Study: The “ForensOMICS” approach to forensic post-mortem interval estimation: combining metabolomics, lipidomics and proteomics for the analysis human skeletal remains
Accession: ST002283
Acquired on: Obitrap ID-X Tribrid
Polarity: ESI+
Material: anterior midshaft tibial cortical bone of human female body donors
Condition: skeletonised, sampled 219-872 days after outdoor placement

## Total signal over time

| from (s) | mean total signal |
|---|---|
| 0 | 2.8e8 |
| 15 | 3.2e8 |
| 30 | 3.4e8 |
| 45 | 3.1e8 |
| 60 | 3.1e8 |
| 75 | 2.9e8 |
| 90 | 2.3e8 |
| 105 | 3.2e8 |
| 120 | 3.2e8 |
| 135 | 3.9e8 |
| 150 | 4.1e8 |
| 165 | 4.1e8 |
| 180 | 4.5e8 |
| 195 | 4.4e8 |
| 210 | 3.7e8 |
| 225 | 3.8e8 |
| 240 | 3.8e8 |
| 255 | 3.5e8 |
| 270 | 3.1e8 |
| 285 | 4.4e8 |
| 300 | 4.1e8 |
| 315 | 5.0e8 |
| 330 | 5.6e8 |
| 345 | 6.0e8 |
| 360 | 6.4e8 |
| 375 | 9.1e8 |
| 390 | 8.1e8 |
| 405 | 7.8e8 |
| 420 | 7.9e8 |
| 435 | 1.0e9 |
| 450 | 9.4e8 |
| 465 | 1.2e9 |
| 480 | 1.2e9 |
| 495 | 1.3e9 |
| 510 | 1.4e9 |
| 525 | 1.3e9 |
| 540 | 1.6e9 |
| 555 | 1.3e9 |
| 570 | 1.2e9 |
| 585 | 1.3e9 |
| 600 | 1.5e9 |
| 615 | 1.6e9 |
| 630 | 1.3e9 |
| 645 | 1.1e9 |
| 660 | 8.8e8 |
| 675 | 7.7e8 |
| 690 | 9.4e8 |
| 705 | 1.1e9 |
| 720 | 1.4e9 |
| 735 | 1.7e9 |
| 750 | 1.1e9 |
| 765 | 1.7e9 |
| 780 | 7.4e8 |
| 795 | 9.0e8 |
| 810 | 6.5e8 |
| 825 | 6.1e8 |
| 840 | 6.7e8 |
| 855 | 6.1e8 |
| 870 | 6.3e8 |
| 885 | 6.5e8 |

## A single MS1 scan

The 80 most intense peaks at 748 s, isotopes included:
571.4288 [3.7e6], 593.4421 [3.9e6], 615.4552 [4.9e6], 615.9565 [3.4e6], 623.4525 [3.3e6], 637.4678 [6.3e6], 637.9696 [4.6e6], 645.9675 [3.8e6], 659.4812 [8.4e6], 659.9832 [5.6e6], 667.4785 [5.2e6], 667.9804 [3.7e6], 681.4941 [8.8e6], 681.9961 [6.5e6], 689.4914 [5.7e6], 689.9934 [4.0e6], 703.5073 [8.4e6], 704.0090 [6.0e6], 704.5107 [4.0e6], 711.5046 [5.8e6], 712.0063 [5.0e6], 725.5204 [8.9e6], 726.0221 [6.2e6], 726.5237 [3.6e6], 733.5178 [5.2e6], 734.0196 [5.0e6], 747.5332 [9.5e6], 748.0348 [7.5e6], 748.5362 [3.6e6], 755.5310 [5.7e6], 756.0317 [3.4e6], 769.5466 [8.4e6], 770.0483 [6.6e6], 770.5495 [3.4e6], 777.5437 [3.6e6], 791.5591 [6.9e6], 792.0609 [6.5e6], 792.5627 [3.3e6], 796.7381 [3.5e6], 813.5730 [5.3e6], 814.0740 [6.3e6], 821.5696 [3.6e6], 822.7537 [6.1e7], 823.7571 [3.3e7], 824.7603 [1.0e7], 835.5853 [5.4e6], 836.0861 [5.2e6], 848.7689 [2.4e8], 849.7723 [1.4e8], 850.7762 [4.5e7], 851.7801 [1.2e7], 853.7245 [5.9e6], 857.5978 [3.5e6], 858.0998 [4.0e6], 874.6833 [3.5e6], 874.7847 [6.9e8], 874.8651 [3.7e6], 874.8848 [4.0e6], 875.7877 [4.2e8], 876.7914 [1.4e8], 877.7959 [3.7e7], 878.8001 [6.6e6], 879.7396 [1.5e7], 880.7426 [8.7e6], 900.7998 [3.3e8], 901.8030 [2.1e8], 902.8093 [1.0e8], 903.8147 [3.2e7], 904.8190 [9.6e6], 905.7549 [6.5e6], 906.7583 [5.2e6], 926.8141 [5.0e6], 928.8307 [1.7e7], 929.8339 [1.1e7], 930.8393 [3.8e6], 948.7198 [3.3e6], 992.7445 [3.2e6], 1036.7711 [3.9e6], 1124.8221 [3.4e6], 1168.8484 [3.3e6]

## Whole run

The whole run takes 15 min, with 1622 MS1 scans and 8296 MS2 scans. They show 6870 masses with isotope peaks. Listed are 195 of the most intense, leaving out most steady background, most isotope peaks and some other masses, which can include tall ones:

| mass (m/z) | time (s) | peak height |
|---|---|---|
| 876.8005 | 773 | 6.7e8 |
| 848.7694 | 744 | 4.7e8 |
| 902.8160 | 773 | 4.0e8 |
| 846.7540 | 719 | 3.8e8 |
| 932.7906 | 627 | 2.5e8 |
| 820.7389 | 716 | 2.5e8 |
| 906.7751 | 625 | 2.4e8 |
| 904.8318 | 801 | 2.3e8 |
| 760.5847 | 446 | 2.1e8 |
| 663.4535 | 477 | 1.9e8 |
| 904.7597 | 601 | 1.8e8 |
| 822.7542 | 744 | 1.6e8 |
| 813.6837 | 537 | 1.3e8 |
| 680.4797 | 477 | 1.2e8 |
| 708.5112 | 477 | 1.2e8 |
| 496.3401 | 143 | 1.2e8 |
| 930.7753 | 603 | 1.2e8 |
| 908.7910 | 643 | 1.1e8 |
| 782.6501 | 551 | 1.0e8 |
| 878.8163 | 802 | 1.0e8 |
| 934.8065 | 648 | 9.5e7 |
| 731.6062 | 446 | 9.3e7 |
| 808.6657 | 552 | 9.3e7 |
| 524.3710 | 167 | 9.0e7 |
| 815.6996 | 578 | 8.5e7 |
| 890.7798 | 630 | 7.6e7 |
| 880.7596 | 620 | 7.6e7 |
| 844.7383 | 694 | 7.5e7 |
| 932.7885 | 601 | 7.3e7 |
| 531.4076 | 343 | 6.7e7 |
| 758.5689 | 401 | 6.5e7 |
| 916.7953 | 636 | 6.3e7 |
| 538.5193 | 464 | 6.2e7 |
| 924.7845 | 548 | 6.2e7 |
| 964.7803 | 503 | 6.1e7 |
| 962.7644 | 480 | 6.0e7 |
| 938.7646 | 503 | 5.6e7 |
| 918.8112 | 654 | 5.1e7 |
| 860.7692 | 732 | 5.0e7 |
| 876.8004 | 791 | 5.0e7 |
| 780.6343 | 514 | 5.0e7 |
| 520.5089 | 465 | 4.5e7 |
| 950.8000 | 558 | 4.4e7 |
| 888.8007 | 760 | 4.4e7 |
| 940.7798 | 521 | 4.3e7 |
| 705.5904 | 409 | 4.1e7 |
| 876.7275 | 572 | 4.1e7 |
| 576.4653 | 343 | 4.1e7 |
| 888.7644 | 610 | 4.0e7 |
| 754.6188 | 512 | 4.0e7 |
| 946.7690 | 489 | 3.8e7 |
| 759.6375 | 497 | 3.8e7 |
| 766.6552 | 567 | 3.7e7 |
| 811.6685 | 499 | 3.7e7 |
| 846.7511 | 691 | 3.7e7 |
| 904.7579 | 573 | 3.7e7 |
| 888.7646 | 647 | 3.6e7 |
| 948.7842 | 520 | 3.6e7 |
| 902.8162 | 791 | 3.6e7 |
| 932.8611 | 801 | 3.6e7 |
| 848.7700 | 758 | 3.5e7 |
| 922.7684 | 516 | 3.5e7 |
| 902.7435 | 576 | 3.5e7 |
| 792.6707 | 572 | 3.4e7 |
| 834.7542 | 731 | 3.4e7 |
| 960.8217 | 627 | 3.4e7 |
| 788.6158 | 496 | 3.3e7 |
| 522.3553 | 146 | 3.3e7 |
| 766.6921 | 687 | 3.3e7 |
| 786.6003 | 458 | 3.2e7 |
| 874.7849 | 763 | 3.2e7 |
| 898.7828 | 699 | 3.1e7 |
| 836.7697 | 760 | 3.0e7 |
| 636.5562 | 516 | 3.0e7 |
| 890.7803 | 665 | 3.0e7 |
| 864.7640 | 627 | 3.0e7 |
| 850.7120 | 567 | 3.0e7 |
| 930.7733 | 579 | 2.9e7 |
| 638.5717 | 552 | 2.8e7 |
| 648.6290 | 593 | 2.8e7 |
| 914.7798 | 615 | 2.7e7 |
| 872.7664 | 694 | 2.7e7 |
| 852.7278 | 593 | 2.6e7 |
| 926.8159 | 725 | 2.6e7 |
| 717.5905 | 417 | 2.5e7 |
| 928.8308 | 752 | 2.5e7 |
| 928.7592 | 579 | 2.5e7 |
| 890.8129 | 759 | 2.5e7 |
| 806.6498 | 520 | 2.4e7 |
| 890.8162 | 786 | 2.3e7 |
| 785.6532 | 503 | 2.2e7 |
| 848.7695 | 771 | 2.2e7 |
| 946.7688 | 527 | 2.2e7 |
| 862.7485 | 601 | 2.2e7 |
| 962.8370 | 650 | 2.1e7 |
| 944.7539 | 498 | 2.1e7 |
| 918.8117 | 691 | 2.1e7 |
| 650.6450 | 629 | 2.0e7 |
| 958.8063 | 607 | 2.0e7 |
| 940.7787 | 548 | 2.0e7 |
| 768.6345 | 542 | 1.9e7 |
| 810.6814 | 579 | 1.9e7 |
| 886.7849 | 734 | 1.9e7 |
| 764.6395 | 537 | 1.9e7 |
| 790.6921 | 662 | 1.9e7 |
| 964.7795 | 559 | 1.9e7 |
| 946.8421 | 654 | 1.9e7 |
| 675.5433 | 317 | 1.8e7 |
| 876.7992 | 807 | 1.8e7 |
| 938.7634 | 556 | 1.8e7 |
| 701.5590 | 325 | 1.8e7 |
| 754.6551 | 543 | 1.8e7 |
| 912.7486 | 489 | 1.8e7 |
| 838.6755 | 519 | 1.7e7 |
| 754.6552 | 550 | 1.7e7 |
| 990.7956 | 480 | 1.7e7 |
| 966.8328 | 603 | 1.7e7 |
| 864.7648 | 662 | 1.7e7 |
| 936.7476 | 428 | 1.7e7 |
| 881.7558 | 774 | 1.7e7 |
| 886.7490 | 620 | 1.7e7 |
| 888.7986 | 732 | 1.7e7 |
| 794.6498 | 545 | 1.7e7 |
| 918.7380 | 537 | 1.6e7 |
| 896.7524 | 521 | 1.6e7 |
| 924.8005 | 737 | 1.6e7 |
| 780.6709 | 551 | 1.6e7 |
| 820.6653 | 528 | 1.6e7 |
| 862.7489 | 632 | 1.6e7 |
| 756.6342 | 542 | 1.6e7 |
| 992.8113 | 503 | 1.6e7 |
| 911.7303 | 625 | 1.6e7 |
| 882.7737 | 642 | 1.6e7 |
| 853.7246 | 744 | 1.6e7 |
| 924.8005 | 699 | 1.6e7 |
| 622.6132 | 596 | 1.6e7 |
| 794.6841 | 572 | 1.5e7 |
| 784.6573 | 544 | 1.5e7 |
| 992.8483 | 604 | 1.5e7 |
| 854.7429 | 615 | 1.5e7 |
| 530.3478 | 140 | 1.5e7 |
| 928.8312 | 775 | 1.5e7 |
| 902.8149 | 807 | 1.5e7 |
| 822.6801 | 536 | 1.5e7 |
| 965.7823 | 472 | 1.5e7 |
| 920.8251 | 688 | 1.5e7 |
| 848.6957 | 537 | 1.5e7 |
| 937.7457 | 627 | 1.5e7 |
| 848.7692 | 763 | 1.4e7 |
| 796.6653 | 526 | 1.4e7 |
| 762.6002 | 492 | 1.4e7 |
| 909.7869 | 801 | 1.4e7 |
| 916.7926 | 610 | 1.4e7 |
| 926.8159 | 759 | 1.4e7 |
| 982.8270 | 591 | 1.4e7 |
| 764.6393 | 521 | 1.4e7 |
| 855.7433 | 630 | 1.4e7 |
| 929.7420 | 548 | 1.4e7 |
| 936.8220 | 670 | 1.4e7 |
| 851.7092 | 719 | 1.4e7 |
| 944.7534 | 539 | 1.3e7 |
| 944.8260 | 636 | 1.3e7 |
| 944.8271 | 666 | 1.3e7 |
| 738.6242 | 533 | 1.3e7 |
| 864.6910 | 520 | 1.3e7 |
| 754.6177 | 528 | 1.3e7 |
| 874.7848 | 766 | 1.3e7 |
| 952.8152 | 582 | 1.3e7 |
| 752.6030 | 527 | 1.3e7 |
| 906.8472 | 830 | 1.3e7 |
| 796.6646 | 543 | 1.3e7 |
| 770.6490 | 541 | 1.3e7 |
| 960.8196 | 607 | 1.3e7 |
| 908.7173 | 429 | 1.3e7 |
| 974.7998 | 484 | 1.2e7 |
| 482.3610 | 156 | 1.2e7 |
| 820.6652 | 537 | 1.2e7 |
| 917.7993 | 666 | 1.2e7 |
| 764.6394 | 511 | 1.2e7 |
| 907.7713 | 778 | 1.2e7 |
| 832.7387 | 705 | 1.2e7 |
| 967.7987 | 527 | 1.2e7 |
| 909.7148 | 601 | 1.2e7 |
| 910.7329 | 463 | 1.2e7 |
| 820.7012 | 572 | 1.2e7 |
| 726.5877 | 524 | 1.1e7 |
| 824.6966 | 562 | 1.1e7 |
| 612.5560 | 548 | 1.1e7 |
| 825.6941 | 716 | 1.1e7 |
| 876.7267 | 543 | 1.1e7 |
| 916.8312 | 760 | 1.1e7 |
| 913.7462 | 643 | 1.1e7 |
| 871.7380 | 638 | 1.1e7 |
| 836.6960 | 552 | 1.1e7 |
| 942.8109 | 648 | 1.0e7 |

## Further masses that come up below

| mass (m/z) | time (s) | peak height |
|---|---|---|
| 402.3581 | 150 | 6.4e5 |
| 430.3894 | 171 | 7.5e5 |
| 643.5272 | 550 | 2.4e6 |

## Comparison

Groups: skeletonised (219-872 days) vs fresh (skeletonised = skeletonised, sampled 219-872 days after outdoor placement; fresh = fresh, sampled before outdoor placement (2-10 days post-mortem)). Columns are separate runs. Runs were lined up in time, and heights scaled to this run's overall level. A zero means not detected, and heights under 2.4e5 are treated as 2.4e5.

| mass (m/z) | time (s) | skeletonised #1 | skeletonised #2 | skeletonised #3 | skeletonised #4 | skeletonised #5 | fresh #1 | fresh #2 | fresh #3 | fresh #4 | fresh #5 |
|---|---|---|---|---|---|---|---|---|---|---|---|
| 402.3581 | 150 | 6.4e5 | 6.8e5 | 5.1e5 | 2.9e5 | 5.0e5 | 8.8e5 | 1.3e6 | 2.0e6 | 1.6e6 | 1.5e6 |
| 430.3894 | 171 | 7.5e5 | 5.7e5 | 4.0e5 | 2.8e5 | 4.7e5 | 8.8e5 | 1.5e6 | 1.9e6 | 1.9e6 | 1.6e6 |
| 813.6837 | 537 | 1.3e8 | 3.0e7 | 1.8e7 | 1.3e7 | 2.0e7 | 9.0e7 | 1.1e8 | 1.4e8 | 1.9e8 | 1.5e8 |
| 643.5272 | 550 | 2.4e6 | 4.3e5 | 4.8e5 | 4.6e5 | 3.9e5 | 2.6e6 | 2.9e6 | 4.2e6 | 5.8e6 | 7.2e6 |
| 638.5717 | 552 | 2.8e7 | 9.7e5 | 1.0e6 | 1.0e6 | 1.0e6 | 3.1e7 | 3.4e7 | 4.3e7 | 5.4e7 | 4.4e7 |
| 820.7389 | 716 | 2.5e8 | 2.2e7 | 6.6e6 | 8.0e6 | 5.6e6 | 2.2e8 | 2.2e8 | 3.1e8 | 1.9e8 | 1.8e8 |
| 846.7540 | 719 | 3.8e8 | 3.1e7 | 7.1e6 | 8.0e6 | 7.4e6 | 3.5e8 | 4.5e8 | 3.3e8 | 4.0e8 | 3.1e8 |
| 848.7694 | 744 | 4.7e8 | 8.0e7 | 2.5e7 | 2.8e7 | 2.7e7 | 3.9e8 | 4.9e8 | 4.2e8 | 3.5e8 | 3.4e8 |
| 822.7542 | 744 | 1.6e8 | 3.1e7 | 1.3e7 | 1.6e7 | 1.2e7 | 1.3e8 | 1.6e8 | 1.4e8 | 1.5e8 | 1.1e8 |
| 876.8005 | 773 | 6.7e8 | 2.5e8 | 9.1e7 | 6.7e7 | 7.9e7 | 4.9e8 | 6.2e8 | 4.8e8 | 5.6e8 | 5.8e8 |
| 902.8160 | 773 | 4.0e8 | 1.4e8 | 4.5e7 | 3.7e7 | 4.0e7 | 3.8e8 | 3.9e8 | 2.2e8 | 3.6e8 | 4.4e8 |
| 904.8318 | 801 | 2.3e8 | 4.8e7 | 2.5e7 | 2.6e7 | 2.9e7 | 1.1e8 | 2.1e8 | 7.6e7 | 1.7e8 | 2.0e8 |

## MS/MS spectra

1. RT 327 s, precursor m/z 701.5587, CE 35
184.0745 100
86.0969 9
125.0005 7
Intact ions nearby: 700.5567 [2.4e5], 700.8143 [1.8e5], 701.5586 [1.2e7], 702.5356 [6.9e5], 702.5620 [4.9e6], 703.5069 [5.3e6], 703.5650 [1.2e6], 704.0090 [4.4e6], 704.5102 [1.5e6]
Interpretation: [M+H]+ of SM 34:2;O2, C39H77N2O6P. (p = 0.97).
Assigned peaks:
  86.0969 = C5H12N+
  125.0005 = C2H6O4P+

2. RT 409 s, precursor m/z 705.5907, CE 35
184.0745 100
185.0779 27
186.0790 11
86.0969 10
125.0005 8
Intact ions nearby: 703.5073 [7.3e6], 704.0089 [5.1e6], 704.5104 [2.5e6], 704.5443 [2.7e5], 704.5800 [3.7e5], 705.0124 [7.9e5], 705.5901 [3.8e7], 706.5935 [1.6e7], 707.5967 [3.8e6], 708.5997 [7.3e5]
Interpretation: [M+H]+ of SM 34:0;O2, C39H81N2O6P. (p = 0.98).
Assigned peaks:
  86.0969 = C5H12N+
  125.0005 = C2H6O4P+

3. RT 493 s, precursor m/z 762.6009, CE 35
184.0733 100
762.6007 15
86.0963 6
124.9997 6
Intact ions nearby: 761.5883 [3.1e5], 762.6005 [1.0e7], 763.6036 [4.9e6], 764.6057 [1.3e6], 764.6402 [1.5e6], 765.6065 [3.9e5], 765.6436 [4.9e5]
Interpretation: [M+H]+ of PC 34:0, C42H84NO8P. (p = 0.94).
Assigned peaks:
  86.0963 = C5H12N+
  124.9997 = C2H6O4P+
  184.0733 = C5H15NO4P+
  762.6007 = C42H85NO8P+ precursor

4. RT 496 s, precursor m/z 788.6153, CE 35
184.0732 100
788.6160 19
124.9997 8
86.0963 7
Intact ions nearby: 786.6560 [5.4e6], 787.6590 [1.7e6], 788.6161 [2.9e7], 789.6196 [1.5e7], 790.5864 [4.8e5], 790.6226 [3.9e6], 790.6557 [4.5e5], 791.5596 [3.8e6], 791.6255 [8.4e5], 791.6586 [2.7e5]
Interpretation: [M+H]+ of PC 36:1, C44H86NO8P. (p = 0.96).
Assigned peaks:
  86.0963 = C5H12N+
  124.9997 = C2H6O4P+
  184.0732 = C5H15NO4P+
  788.6160 = C44H87NO8P+ precursor

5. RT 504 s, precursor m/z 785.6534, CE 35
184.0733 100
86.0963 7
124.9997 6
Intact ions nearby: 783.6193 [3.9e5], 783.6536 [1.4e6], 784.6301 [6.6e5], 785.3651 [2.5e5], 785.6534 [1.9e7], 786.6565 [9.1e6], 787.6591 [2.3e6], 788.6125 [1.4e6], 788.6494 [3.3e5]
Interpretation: [M+H]+ of SM 40:2;O2, C45H89N2O6P. (p = 0.97).
Assigned peaks:
  86.0963 = C5H12N+
  124.9997 = C2H6O4P+
  184.0733 = C5H15NO4P+

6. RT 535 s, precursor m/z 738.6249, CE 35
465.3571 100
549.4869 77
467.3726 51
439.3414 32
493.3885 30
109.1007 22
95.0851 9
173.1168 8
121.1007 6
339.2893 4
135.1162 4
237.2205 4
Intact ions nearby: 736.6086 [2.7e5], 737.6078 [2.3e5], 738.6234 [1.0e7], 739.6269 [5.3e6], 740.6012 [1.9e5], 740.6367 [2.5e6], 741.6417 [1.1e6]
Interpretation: Tentatively CCCCCC=CCC=CCCCCCCCC(=O)OCC(CO)COC(=O)CCCC(=O)OC(CCCCCCCC)CCCCCCCC or a related isomer (C44H80O7, [M+NH4]+). (p = 0.52).
Assigned peaks:
  95.0851 = C7H11+
  109.1007 = C8H13+
  173.1168 = C9H17O3+
  237.2205 = C16H29O+
  339.2893 = C21H39O3+
  439.3414 = C26H47O5+
  465.3571 = C28H49O5+
  467.3726 = C28H51O5+
  493.3885 = C30H53O5+
  549.4869 = C35H65O4+ loss of C9H19NO3

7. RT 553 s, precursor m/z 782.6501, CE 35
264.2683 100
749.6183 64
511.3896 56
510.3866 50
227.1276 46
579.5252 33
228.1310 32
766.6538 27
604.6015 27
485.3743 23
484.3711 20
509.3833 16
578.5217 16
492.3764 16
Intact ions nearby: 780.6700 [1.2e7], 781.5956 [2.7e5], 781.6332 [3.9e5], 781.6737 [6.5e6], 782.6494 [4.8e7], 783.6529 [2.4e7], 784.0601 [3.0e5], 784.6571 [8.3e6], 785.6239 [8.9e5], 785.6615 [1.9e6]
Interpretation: The fragments point to hexosylceramide: HexCer 18:1;O2/22:1, C46H87NO8, [M+H]+.
Assigned peaks:
  227.1276 = C12H19O4+
  264.2683 = C18H34N+
  509.3833 = C30H53O6+
  604.6015 = C40H78NO2+ loss of C6H10O6
  749.6183 = C45H83NO7+•

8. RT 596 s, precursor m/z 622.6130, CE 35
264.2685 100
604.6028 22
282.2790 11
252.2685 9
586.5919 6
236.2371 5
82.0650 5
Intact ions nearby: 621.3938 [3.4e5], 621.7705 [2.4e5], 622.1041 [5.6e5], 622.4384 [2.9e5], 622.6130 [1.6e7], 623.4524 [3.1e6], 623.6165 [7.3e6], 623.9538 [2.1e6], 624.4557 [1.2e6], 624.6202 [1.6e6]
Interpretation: Lipid: Cer 18:1;O2/22:0 (C40H79NO3, [M+H]+).
Assigned peaks:
  82.0650 = C5H8N+
  236.2371 = C16H30N+
  252.2685 = C17H34N+
  264.2685 = C18H34N+
  282.2790 = C18H36NO+
  586.5919 = C40H76NO+ loss of 2 H2O
  604.6028 = C40H78NO2+ loss of H2O

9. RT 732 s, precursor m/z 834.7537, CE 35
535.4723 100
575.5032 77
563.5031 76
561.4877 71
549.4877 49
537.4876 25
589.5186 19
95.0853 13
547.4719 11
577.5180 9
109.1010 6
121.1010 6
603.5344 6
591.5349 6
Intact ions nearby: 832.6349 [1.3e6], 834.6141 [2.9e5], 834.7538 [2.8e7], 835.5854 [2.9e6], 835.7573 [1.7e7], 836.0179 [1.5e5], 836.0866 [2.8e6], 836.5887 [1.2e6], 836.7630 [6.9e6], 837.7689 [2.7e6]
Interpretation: [M+NH4]+ of TG 49:2, C52H96O6 (rule-based lipid annotation).
Assigned peaks:
  95.0853 = C7H11+
  109.1010 = C8H13+
  535.4723 = C34H63O4+
  537.4876 = C34H65O4+
  547.4719 = C35H63O4+
  549.4877 = C35H65O4+
  561.4877 = C36H65O4+
  563.5031 = C36H67O4+
  575.5032 = C37H67O4+
  577.5180 = C37H69O4+
  589.5186 = C38H69O4+
  591.5349 = C38H71O4+
  603.5344 = C39H71O4+

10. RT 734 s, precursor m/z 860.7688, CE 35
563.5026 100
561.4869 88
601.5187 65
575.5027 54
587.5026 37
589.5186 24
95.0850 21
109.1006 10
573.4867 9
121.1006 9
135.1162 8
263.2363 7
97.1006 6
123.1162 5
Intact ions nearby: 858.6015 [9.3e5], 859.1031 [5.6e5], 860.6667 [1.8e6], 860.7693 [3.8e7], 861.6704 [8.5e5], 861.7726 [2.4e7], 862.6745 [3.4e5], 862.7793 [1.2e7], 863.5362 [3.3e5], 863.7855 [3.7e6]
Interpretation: [M+NH4]+ of TG 51:3, C54H98O6 (rule-based lipid annotation).
Assigned peaks:
  95.0850 = C7H11+
  97.1006 = C7H13+
  109.1006 = C8H13+
  123.1162 = C9H15+
  263.2363 = C18H31O+
  561.4869 = C36H65O4+
  563.5026 = C36H67O4+
  573.4867 = C37H65O4+
  575.5027 = C37H67O4+
  587.5026 = C38H67O4+
  589.5186 = C38H69O4+
  601.5187 = C39H69O4+

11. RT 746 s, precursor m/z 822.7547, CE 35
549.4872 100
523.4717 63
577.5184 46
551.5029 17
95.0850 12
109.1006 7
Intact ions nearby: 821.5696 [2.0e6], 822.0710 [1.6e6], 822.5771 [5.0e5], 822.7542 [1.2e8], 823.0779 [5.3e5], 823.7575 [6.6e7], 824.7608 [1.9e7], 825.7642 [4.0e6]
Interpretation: Lipid: TG 48:1 (C51H96O6, [M+NH4]+).
Assigned peaks:
  95.0850 = C7H11+
  109.1006 = C8H13+
  523.4717 = C33H63O4+
  549.4872 = C35H65O4+
  551.5029 = C35H67O4+
  577.5184 = C37H69O4+

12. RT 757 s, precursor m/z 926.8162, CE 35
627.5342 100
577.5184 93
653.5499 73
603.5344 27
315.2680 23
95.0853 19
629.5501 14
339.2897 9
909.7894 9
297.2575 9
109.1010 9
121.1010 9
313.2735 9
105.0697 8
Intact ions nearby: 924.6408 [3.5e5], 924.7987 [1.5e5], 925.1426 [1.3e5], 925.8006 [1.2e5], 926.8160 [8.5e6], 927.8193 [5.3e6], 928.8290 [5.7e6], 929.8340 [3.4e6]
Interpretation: triacylglycerol; TG 56:5; C59H104O6; [M+NH4]+.
Assigned peaks:
  95.0853 = C7H11+
  105.0697 = C8H9+
  109.1010 = C8H13+
  297.2575 = C22H33+
  313.2735 = C19H37O3+
  315.2680 = C22H35O+
  339.2897 = C21H39O3+
  577.5184 = C37H69O4+
  603.5344 = C39H71O4+
  627.5342 = C41H71O4+
  629.5501 = C41H73O4+
  653.5499 = C43H73O4+
  909.7894 = C59H105O6+ loss of NH3

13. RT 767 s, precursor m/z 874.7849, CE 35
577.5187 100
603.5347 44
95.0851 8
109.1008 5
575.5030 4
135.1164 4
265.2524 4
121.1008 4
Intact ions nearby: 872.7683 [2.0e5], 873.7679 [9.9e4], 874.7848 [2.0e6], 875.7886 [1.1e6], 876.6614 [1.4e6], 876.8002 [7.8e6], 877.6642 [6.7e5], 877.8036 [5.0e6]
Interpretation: Level 3: TG 52:3 | C55H100O6 | [M+NH4]+.
Assigned peaks:
  95.0851 = C7H11+
  109.1008 = C8H13+
  265.2524 = C18H33O+
  575.5030 = C37H67O4+
  577.5187 = C37H69O4+
  603.5347 = C39H71O4+

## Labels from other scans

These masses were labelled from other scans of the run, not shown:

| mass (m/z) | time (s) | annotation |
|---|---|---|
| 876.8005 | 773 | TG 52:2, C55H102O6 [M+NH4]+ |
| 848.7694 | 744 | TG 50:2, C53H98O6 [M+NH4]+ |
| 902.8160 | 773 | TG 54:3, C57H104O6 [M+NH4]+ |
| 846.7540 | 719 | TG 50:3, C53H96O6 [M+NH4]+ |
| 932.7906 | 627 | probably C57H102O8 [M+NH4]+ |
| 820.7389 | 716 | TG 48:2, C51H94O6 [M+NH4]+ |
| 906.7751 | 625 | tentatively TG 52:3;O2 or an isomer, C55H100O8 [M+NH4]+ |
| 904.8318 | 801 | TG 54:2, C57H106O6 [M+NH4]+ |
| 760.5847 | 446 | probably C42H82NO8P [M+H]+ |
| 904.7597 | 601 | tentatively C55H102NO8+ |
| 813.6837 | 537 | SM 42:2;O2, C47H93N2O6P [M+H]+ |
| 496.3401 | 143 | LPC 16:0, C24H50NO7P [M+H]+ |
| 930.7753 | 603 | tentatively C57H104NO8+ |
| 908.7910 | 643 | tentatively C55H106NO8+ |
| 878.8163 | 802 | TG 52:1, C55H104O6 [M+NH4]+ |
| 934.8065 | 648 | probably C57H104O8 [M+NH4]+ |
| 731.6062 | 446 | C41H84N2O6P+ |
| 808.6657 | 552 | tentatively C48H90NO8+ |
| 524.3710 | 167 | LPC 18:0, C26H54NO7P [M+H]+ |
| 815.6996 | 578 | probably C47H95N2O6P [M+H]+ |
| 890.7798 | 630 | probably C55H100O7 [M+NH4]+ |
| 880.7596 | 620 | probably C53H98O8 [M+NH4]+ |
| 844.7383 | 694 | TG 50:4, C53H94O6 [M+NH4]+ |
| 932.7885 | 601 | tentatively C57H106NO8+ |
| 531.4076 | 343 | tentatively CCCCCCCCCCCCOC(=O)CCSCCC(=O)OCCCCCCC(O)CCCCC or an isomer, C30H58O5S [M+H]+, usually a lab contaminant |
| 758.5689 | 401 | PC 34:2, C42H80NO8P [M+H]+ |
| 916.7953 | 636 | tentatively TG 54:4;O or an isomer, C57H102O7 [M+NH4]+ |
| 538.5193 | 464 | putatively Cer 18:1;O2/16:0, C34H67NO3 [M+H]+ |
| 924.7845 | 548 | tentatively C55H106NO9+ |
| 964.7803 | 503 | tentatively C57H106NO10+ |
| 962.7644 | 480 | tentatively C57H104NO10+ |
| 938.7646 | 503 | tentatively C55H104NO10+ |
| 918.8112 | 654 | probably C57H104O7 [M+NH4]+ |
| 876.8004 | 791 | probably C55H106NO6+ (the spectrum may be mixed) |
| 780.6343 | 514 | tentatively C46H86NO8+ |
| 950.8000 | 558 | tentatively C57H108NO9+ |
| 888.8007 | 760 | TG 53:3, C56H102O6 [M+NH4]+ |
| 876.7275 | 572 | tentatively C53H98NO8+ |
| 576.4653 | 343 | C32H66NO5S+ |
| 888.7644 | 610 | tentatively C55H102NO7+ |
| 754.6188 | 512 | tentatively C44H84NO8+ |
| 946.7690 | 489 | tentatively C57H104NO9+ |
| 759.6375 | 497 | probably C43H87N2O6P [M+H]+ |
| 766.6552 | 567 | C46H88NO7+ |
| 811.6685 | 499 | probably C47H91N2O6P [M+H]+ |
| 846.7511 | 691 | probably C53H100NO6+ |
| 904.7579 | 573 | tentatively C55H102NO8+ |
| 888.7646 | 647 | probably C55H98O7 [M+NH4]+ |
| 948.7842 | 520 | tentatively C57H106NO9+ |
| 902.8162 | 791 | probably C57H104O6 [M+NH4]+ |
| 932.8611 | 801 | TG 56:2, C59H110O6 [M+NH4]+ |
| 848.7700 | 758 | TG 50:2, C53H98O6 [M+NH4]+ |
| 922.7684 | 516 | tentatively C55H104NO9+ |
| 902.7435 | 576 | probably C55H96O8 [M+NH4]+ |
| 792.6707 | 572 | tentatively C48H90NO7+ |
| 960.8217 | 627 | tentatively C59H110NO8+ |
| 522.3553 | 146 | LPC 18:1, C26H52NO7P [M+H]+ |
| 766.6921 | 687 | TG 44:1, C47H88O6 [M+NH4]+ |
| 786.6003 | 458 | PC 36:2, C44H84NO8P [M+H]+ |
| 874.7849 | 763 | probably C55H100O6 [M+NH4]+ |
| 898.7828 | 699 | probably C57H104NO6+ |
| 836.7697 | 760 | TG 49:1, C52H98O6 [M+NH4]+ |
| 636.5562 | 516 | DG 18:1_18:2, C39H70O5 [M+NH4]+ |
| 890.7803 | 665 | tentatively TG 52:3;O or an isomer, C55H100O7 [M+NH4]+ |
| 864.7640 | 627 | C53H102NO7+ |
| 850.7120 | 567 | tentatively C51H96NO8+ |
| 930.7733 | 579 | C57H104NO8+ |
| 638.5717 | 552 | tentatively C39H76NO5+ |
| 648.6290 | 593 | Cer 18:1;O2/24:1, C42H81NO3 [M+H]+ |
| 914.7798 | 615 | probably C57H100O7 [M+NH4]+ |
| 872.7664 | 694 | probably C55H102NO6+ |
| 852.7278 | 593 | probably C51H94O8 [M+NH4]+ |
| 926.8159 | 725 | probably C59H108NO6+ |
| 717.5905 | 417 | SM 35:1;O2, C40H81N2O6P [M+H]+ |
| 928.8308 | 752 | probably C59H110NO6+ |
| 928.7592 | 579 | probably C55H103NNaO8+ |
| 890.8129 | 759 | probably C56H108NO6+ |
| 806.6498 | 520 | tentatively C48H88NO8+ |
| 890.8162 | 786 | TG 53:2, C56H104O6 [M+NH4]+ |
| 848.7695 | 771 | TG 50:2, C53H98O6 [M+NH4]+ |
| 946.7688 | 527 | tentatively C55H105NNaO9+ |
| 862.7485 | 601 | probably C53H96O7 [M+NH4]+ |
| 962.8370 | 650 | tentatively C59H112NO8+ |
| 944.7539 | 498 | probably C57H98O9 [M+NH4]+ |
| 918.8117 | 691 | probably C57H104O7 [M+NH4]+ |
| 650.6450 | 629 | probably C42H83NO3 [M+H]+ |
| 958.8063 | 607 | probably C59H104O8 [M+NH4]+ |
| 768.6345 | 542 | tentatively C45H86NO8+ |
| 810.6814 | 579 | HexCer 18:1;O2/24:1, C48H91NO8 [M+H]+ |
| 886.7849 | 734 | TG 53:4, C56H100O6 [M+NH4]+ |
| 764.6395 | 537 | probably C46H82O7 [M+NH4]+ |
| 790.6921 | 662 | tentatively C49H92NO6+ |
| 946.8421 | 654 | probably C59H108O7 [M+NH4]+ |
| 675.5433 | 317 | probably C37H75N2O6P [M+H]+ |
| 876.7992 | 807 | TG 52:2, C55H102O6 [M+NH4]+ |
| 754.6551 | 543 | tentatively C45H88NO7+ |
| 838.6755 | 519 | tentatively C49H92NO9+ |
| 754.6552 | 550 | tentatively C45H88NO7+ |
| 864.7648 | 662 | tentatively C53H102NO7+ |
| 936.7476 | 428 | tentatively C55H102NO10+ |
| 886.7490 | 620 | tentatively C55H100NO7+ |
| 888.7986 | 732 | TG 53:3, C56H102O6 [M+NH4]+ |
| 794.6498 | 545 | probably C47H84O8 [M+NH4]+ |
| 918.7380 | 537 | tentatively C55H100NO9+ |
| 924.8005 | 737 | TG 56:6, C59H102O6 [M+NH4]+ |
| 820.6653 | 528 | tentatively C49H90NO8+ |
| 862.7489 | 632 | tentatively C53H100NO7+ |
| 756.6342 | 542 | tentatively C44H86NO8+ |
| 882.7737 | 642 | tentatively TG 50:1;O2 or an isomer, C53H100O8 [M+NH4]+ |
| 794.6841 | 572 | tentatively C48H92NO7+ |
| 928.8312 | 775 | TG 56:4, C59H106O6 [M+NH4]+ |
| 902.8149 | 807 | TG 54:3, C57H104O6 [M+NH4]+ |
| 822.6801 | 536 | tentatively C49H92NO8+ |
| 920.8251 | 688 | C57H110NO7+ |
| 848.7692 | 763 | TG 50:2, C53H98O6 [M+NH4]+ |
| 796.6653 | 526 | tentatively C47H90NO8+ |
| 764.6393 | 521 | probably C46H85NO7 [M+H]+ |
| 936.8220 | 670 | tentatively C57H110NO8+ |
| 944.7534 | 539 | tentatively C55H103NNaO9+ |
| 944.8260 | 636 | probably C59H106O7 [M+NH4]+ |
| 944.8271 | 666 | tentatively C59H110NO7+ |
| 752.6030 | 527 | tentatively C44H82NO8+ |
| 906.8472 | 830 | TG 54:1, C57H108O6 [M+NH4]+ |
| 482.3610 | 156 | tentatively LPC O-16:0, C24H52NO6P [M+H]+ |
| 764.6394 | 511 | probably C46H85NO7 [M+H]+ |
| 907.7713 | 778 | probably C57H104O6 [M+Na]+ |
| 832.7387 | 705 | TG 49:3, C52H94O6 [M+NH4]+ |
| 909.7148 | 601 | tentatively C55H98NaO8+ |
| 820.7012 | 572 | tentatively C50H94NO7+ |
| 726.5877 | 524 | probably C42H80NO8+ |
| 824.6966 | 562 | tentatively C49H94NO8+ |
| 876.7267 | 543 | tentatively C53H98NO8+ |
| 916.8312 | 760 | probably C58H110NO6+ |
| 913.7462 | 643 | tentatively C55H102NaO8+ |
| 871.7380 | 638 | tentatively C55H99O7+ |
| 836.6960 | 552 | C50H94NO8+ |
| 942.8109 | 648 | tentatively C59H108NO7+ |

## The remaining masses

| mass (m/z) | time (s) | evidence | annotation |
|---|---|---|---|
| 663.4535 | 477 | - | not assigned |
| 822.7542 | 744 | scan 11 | TG 48:1, C51H96O6 [M+NH4]+ |
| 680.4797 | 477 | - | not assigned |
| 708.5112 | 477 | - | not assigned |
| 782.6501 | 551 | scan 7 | HexCer 18:1;O2/22:1, C46H87NO8 [M+H]+ |
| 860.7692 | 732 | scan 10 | TG 51:3, C54H98O6 [M+NH4]+ |
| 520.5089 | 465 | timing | probably [M+H-H2O]+ of the molecule that gives 538.5193 (putatively Cer 18:1;O2/16:0) |
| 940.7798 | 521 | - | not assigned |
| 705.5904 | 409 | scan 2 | SM 34:0;O2, C39H81N2O6P [M+H]+ |
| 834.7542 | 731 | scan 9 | TG 49:2, C52H96O6 [M+NH4]+ |
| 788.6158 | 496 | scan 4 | PC 36:1, C44H86NO8P [M+H]+ |
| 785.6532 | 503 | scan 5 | SM 40:2;O2, C45H89N2O6P [M+H]+ |
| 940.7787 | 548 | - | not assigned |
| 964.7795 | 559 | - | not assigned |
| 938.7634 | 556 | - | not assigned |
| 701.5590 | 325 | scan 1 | SM 34:2;O2, C39H77N2O6P [M+H]+ |
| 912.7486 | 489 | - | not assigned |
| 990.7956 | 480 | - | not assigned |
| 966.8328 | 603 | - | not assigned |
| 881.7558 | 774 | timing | probably [M+Na]+ of the molecule that gives 876.8005 (TG 52:2) |
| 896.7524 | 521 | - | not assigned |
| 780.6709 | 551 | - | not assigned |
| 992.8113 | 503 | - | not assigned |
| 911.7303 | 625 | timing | probably [M+Na]+ of the molecule that gives 906.7751 (tentatively TG 52:3;O2 or an isomer) |
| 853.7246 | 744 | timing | probably [M+Na]+ of the molecule that gives 848.7694 (TG 50:2) |
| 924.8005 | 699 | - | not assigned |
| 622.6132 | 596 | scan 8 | Cer 18:1;O2/22:0, C40H79NO3 [M+H]+ |
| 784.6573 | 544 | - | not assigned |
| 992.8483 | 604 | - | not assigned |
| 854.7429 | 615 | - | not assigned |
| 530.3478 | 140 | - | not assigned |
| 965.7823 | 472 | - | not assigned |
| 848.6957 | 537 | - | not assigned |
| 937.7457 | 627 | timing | probably [M+Na]+ of the molecule that gives 932.7906 (C57H102O8) |
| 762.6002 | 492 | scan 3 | PC 34:0, C42H84NO8P [M+H]+ |
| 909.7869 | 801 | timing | probably [M+Na]+ of the molecule that gives 904.8318 (TG 54:2) |
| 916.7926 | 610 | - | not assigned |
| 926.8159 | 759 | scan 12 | TG 56:5, C59H104O6 [M+NH4]+ |
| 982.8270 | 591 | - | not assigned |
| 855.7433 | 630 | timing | probably [M+H-H2O]+ of the molecule that gives 890.7798 (C55H100O7) |
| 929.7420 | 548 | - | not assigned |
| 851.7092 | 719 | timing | probably [M+Na]+ of the molecule that gives 846.7540 (TG 50:3) |
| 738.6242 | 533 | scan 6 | tentatively CCCCCC=CCC=CCCCCCCCC(=O)OCC(CO)COC(=O)CCCC(=O)OC(CCCCCCCC)CCCCCCCC or an isomer, C44H80O7 [M+NH4]+ |
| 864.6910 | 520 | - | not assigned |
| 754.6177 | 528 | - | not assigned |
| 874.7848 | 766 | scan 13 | TG 52:3, C55H100O6 [M+NH4]+ |
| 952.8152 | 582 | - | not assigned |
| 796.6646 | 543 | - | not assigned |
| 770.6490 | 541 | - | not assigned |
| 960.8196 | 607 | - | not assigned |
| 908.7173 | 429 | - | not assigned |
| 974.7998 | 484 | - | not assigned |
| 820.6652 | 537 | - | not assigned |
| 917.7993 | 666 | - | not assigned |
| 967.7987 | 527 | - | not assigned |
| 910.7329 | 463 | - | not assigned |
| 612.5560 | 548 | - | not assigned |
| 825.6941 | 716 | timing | probably [M+Na]+ of the molecule that gives 820.7389 (TG 48:2) |
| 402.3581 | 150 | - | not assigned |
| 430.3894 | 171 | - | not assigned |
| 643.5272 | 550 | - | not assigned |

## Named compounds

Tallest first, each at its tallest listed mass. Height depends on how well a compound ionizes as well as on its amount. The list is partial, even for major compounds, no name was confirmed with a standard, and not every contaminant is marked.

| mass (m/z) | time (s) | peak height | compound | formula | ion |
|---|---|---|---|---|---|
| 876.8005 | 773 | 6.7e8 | TG 52:2 | C55H102O6 | [M+NH4]+ |
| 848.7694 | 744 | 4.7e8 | TG 50:2 | C53H98O6 | [M+NH4]+ |
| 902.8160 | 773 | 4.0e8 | TG 54:3 | C57H104O6 | [M+NH4]+ |
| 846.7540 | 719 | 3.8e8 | TG 50:3 | C53H96O6 | [M+NH4]+ |
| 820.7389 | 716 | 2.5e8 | TG 48:2 | C51H94O6 | [M+NH4]+ |
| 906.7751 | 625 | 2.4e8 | tentatively TG 52:3;O2 or an isomer | C55H100O8 | [M+NH4]+ |
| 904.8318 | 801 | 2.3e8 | TG 54:2 | C57H106O6 | [M+NH4]+ |
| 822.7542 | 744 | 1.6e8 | TG 48:1 | C51H96O6 | [M+NH4]+ |
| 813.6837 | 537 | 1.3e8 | SM 42:2;O2 | C47H93N2O6P | [M+H]+ |
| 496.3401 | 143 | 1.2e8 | LPC 16:0 | C24H50NO7P | [M+H]+ |
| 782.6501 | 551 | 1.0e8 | HexCer 18:1;O2/22:1 | C46H87NO8 | [M+H]+ |
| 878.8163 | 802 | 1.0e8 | TG 52:1 | C55H104O6 | [M+NH4]+ |
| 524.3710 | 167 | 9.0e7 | LPC 18:0 | C26H54NO7P | [M+H]+ |
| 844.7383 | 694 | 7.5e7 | TG 50:4 | C53H94O6 | [M+NH4]+ |
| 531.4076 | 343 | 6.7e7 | tentatively CCCCCCCCCCCCOC(=O)CCSCCC(=O)OCCCCCCC(O)CCCCC or an isomer, usually a lab contaminant | C30H58O5S | [M+H]+ |
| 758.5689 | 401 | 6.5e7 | PC 34:2 | C42H80NO8P | [M+H]+ |
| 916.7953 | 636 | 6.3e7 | tentatively TG 54:4;O or an isomer | C57H102O7 | [M+NH4]+ |
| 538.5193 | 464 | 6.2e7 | putatively Cer 18:1;O2/16:0 | C34H67NO3 | [M+H]+ |
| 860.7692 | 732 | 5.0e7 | TG 51:3 | C54H98O6 | [M+NH4]+ |
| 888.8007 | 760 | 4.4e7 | TG 53:3 | C56H102O6 | [M+NH4]+ |
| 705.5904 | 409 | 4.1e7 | SM 34:0;O2 | C39H81N2O6P | [M+H]+ |
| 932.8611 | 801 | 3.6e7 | TG 56:2 | C59H110O6 | [M+NH4]+ |
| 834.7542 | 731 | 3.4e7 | TG 49:2 | C52H96O6 | [M+NH4]+ |
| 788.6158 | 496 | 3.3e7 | PC 36:1 | C44H86NO8P | [M+H]+ |
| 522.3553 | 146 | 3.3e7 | LPC 18:1 | C26H52NO7P | [M+H]+ |
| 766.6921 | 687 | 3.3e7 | TG 44:1 | C47H88O6 | [M+NH4]+ |
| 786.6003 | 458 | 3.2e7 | PC 36:2 | C44H84NO8P | [M+H]+ |
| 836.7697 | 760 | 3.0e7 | TG 49:1 | C52H98O6 | [M+NH4]+ |
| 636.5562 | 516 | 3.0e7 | DG 18:1_18:2 | C39H70O5 | [M+NH4]+ |
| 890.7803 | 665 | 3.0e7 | tentatively TG 52:3;O or an isomer | C55H100O7 | [M+NH4]+ |
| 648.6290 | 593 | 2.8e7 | Cer 18:1;O2/24:1 | C42H81NO3 | [M+H]+ |
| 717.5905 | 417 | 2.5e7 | SM 35:1;O2 | C40H81N2O6P | [M+H]+ |
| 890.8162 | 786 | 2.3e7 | TG 53:2 | C56H104O6 | [M+NH4]+ |
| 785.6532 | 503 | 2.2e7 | SM 40:2;O2 | C45H89N2O6P | [M+H]+ |
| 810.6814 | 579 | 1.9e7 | HexCer 18:1;O2/24:1 | C48H91NO8 | [M+H]+ |
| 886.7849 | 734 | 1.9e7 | TG 53:4 | C56H100O6 | [M+NH4]+ |
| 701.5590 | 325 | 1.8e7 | SM 34:2;O2 | C39H77N2O6P | [M+H]+ |
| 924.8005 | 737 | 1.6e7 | TG 56:6 | C59H102O6 | [M+NH4]+ |
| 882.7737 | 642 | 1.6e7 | tentatively TG 50:1;O2 or an isomer | C53H100O8 | [M+NH4]+ |
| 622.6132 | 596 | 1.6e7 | Cer 18:1;O2/22:0 | C40H79NO3 | [M+H]+ |
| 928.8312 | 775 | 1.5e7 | TG 56:4 | C59H106O6 | [M+NH4]+ |
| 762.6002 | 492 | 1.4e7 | PC 34:0 | C42H84NO8P | [M+H]+ |
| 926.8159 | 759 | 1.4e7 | TG 56:5 | C59H104O6 | [M+NH4]+ |
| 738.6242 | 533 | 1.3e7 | tentatively CCCCCC=CCC=CCCCCCCCC(=O)OCC(CO)COC(=O)CCCC(=O)OC(CCCCCCCC)CCCCCCCC or an isomer | C44H80O7 | [M+NH4]+ |
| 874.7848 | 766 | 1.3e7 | TG 52:3 | C55H100O6 | [M+NH4]+ |

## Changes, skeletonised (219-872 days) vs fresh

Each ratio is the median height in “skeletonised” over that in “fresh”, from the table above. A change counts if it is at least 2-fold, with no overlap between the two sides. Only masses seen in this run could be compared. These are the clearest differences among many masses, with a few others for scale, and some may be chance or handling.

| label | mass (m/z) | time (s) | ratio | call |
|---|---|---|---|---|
| not assigned | 402.3581 | 150 | 0.34 | lower in skeletonised |
| not assigned | 430.3894 | 171 | 0.29 | lower in skeletonised |
| TG 54:2, C57H106O6 [M+NH4]+ | 904.8318 | 801 | 0.17 | no clear change |
| TG 52:2, C55H102O6 [M+NH4]+ | 876.8005 | 773 | 0.16 | no clear change |
| SM 42:2;O2, C47H93N2O6P [M+H]+ | 813.6837 | 537 | 0.14 | no clear change |
| TG 54:3, C57H104O6 [M+NH4]+ | 902.8160 | 773 | 0.12 | no clear change |
| TG 48:1, C51H96O6 [M+NH4]+ | 822.7542 | 744 | 0.11 | no clear change |
| not assigned | 643.5272 | 550 | 0.11 | lower in skeletonised |
| TG 50:2, C53H98O6 [M+NH4]+ | 848.7694 | 744 | 0.072 | no clear change |
| TG 48:2, C51H94O6 [M+NH4]+ | 820.7389 | 716 | 0.036 | no clear change |
| tentatively C39H76NO5+ | 638.5717 | 552 | 0.023 | lower in skeletonised |
| TG 50:3, C53H96O6 [M+NH4]+ | 846.7540 | 719 | 0.023 | no clear change |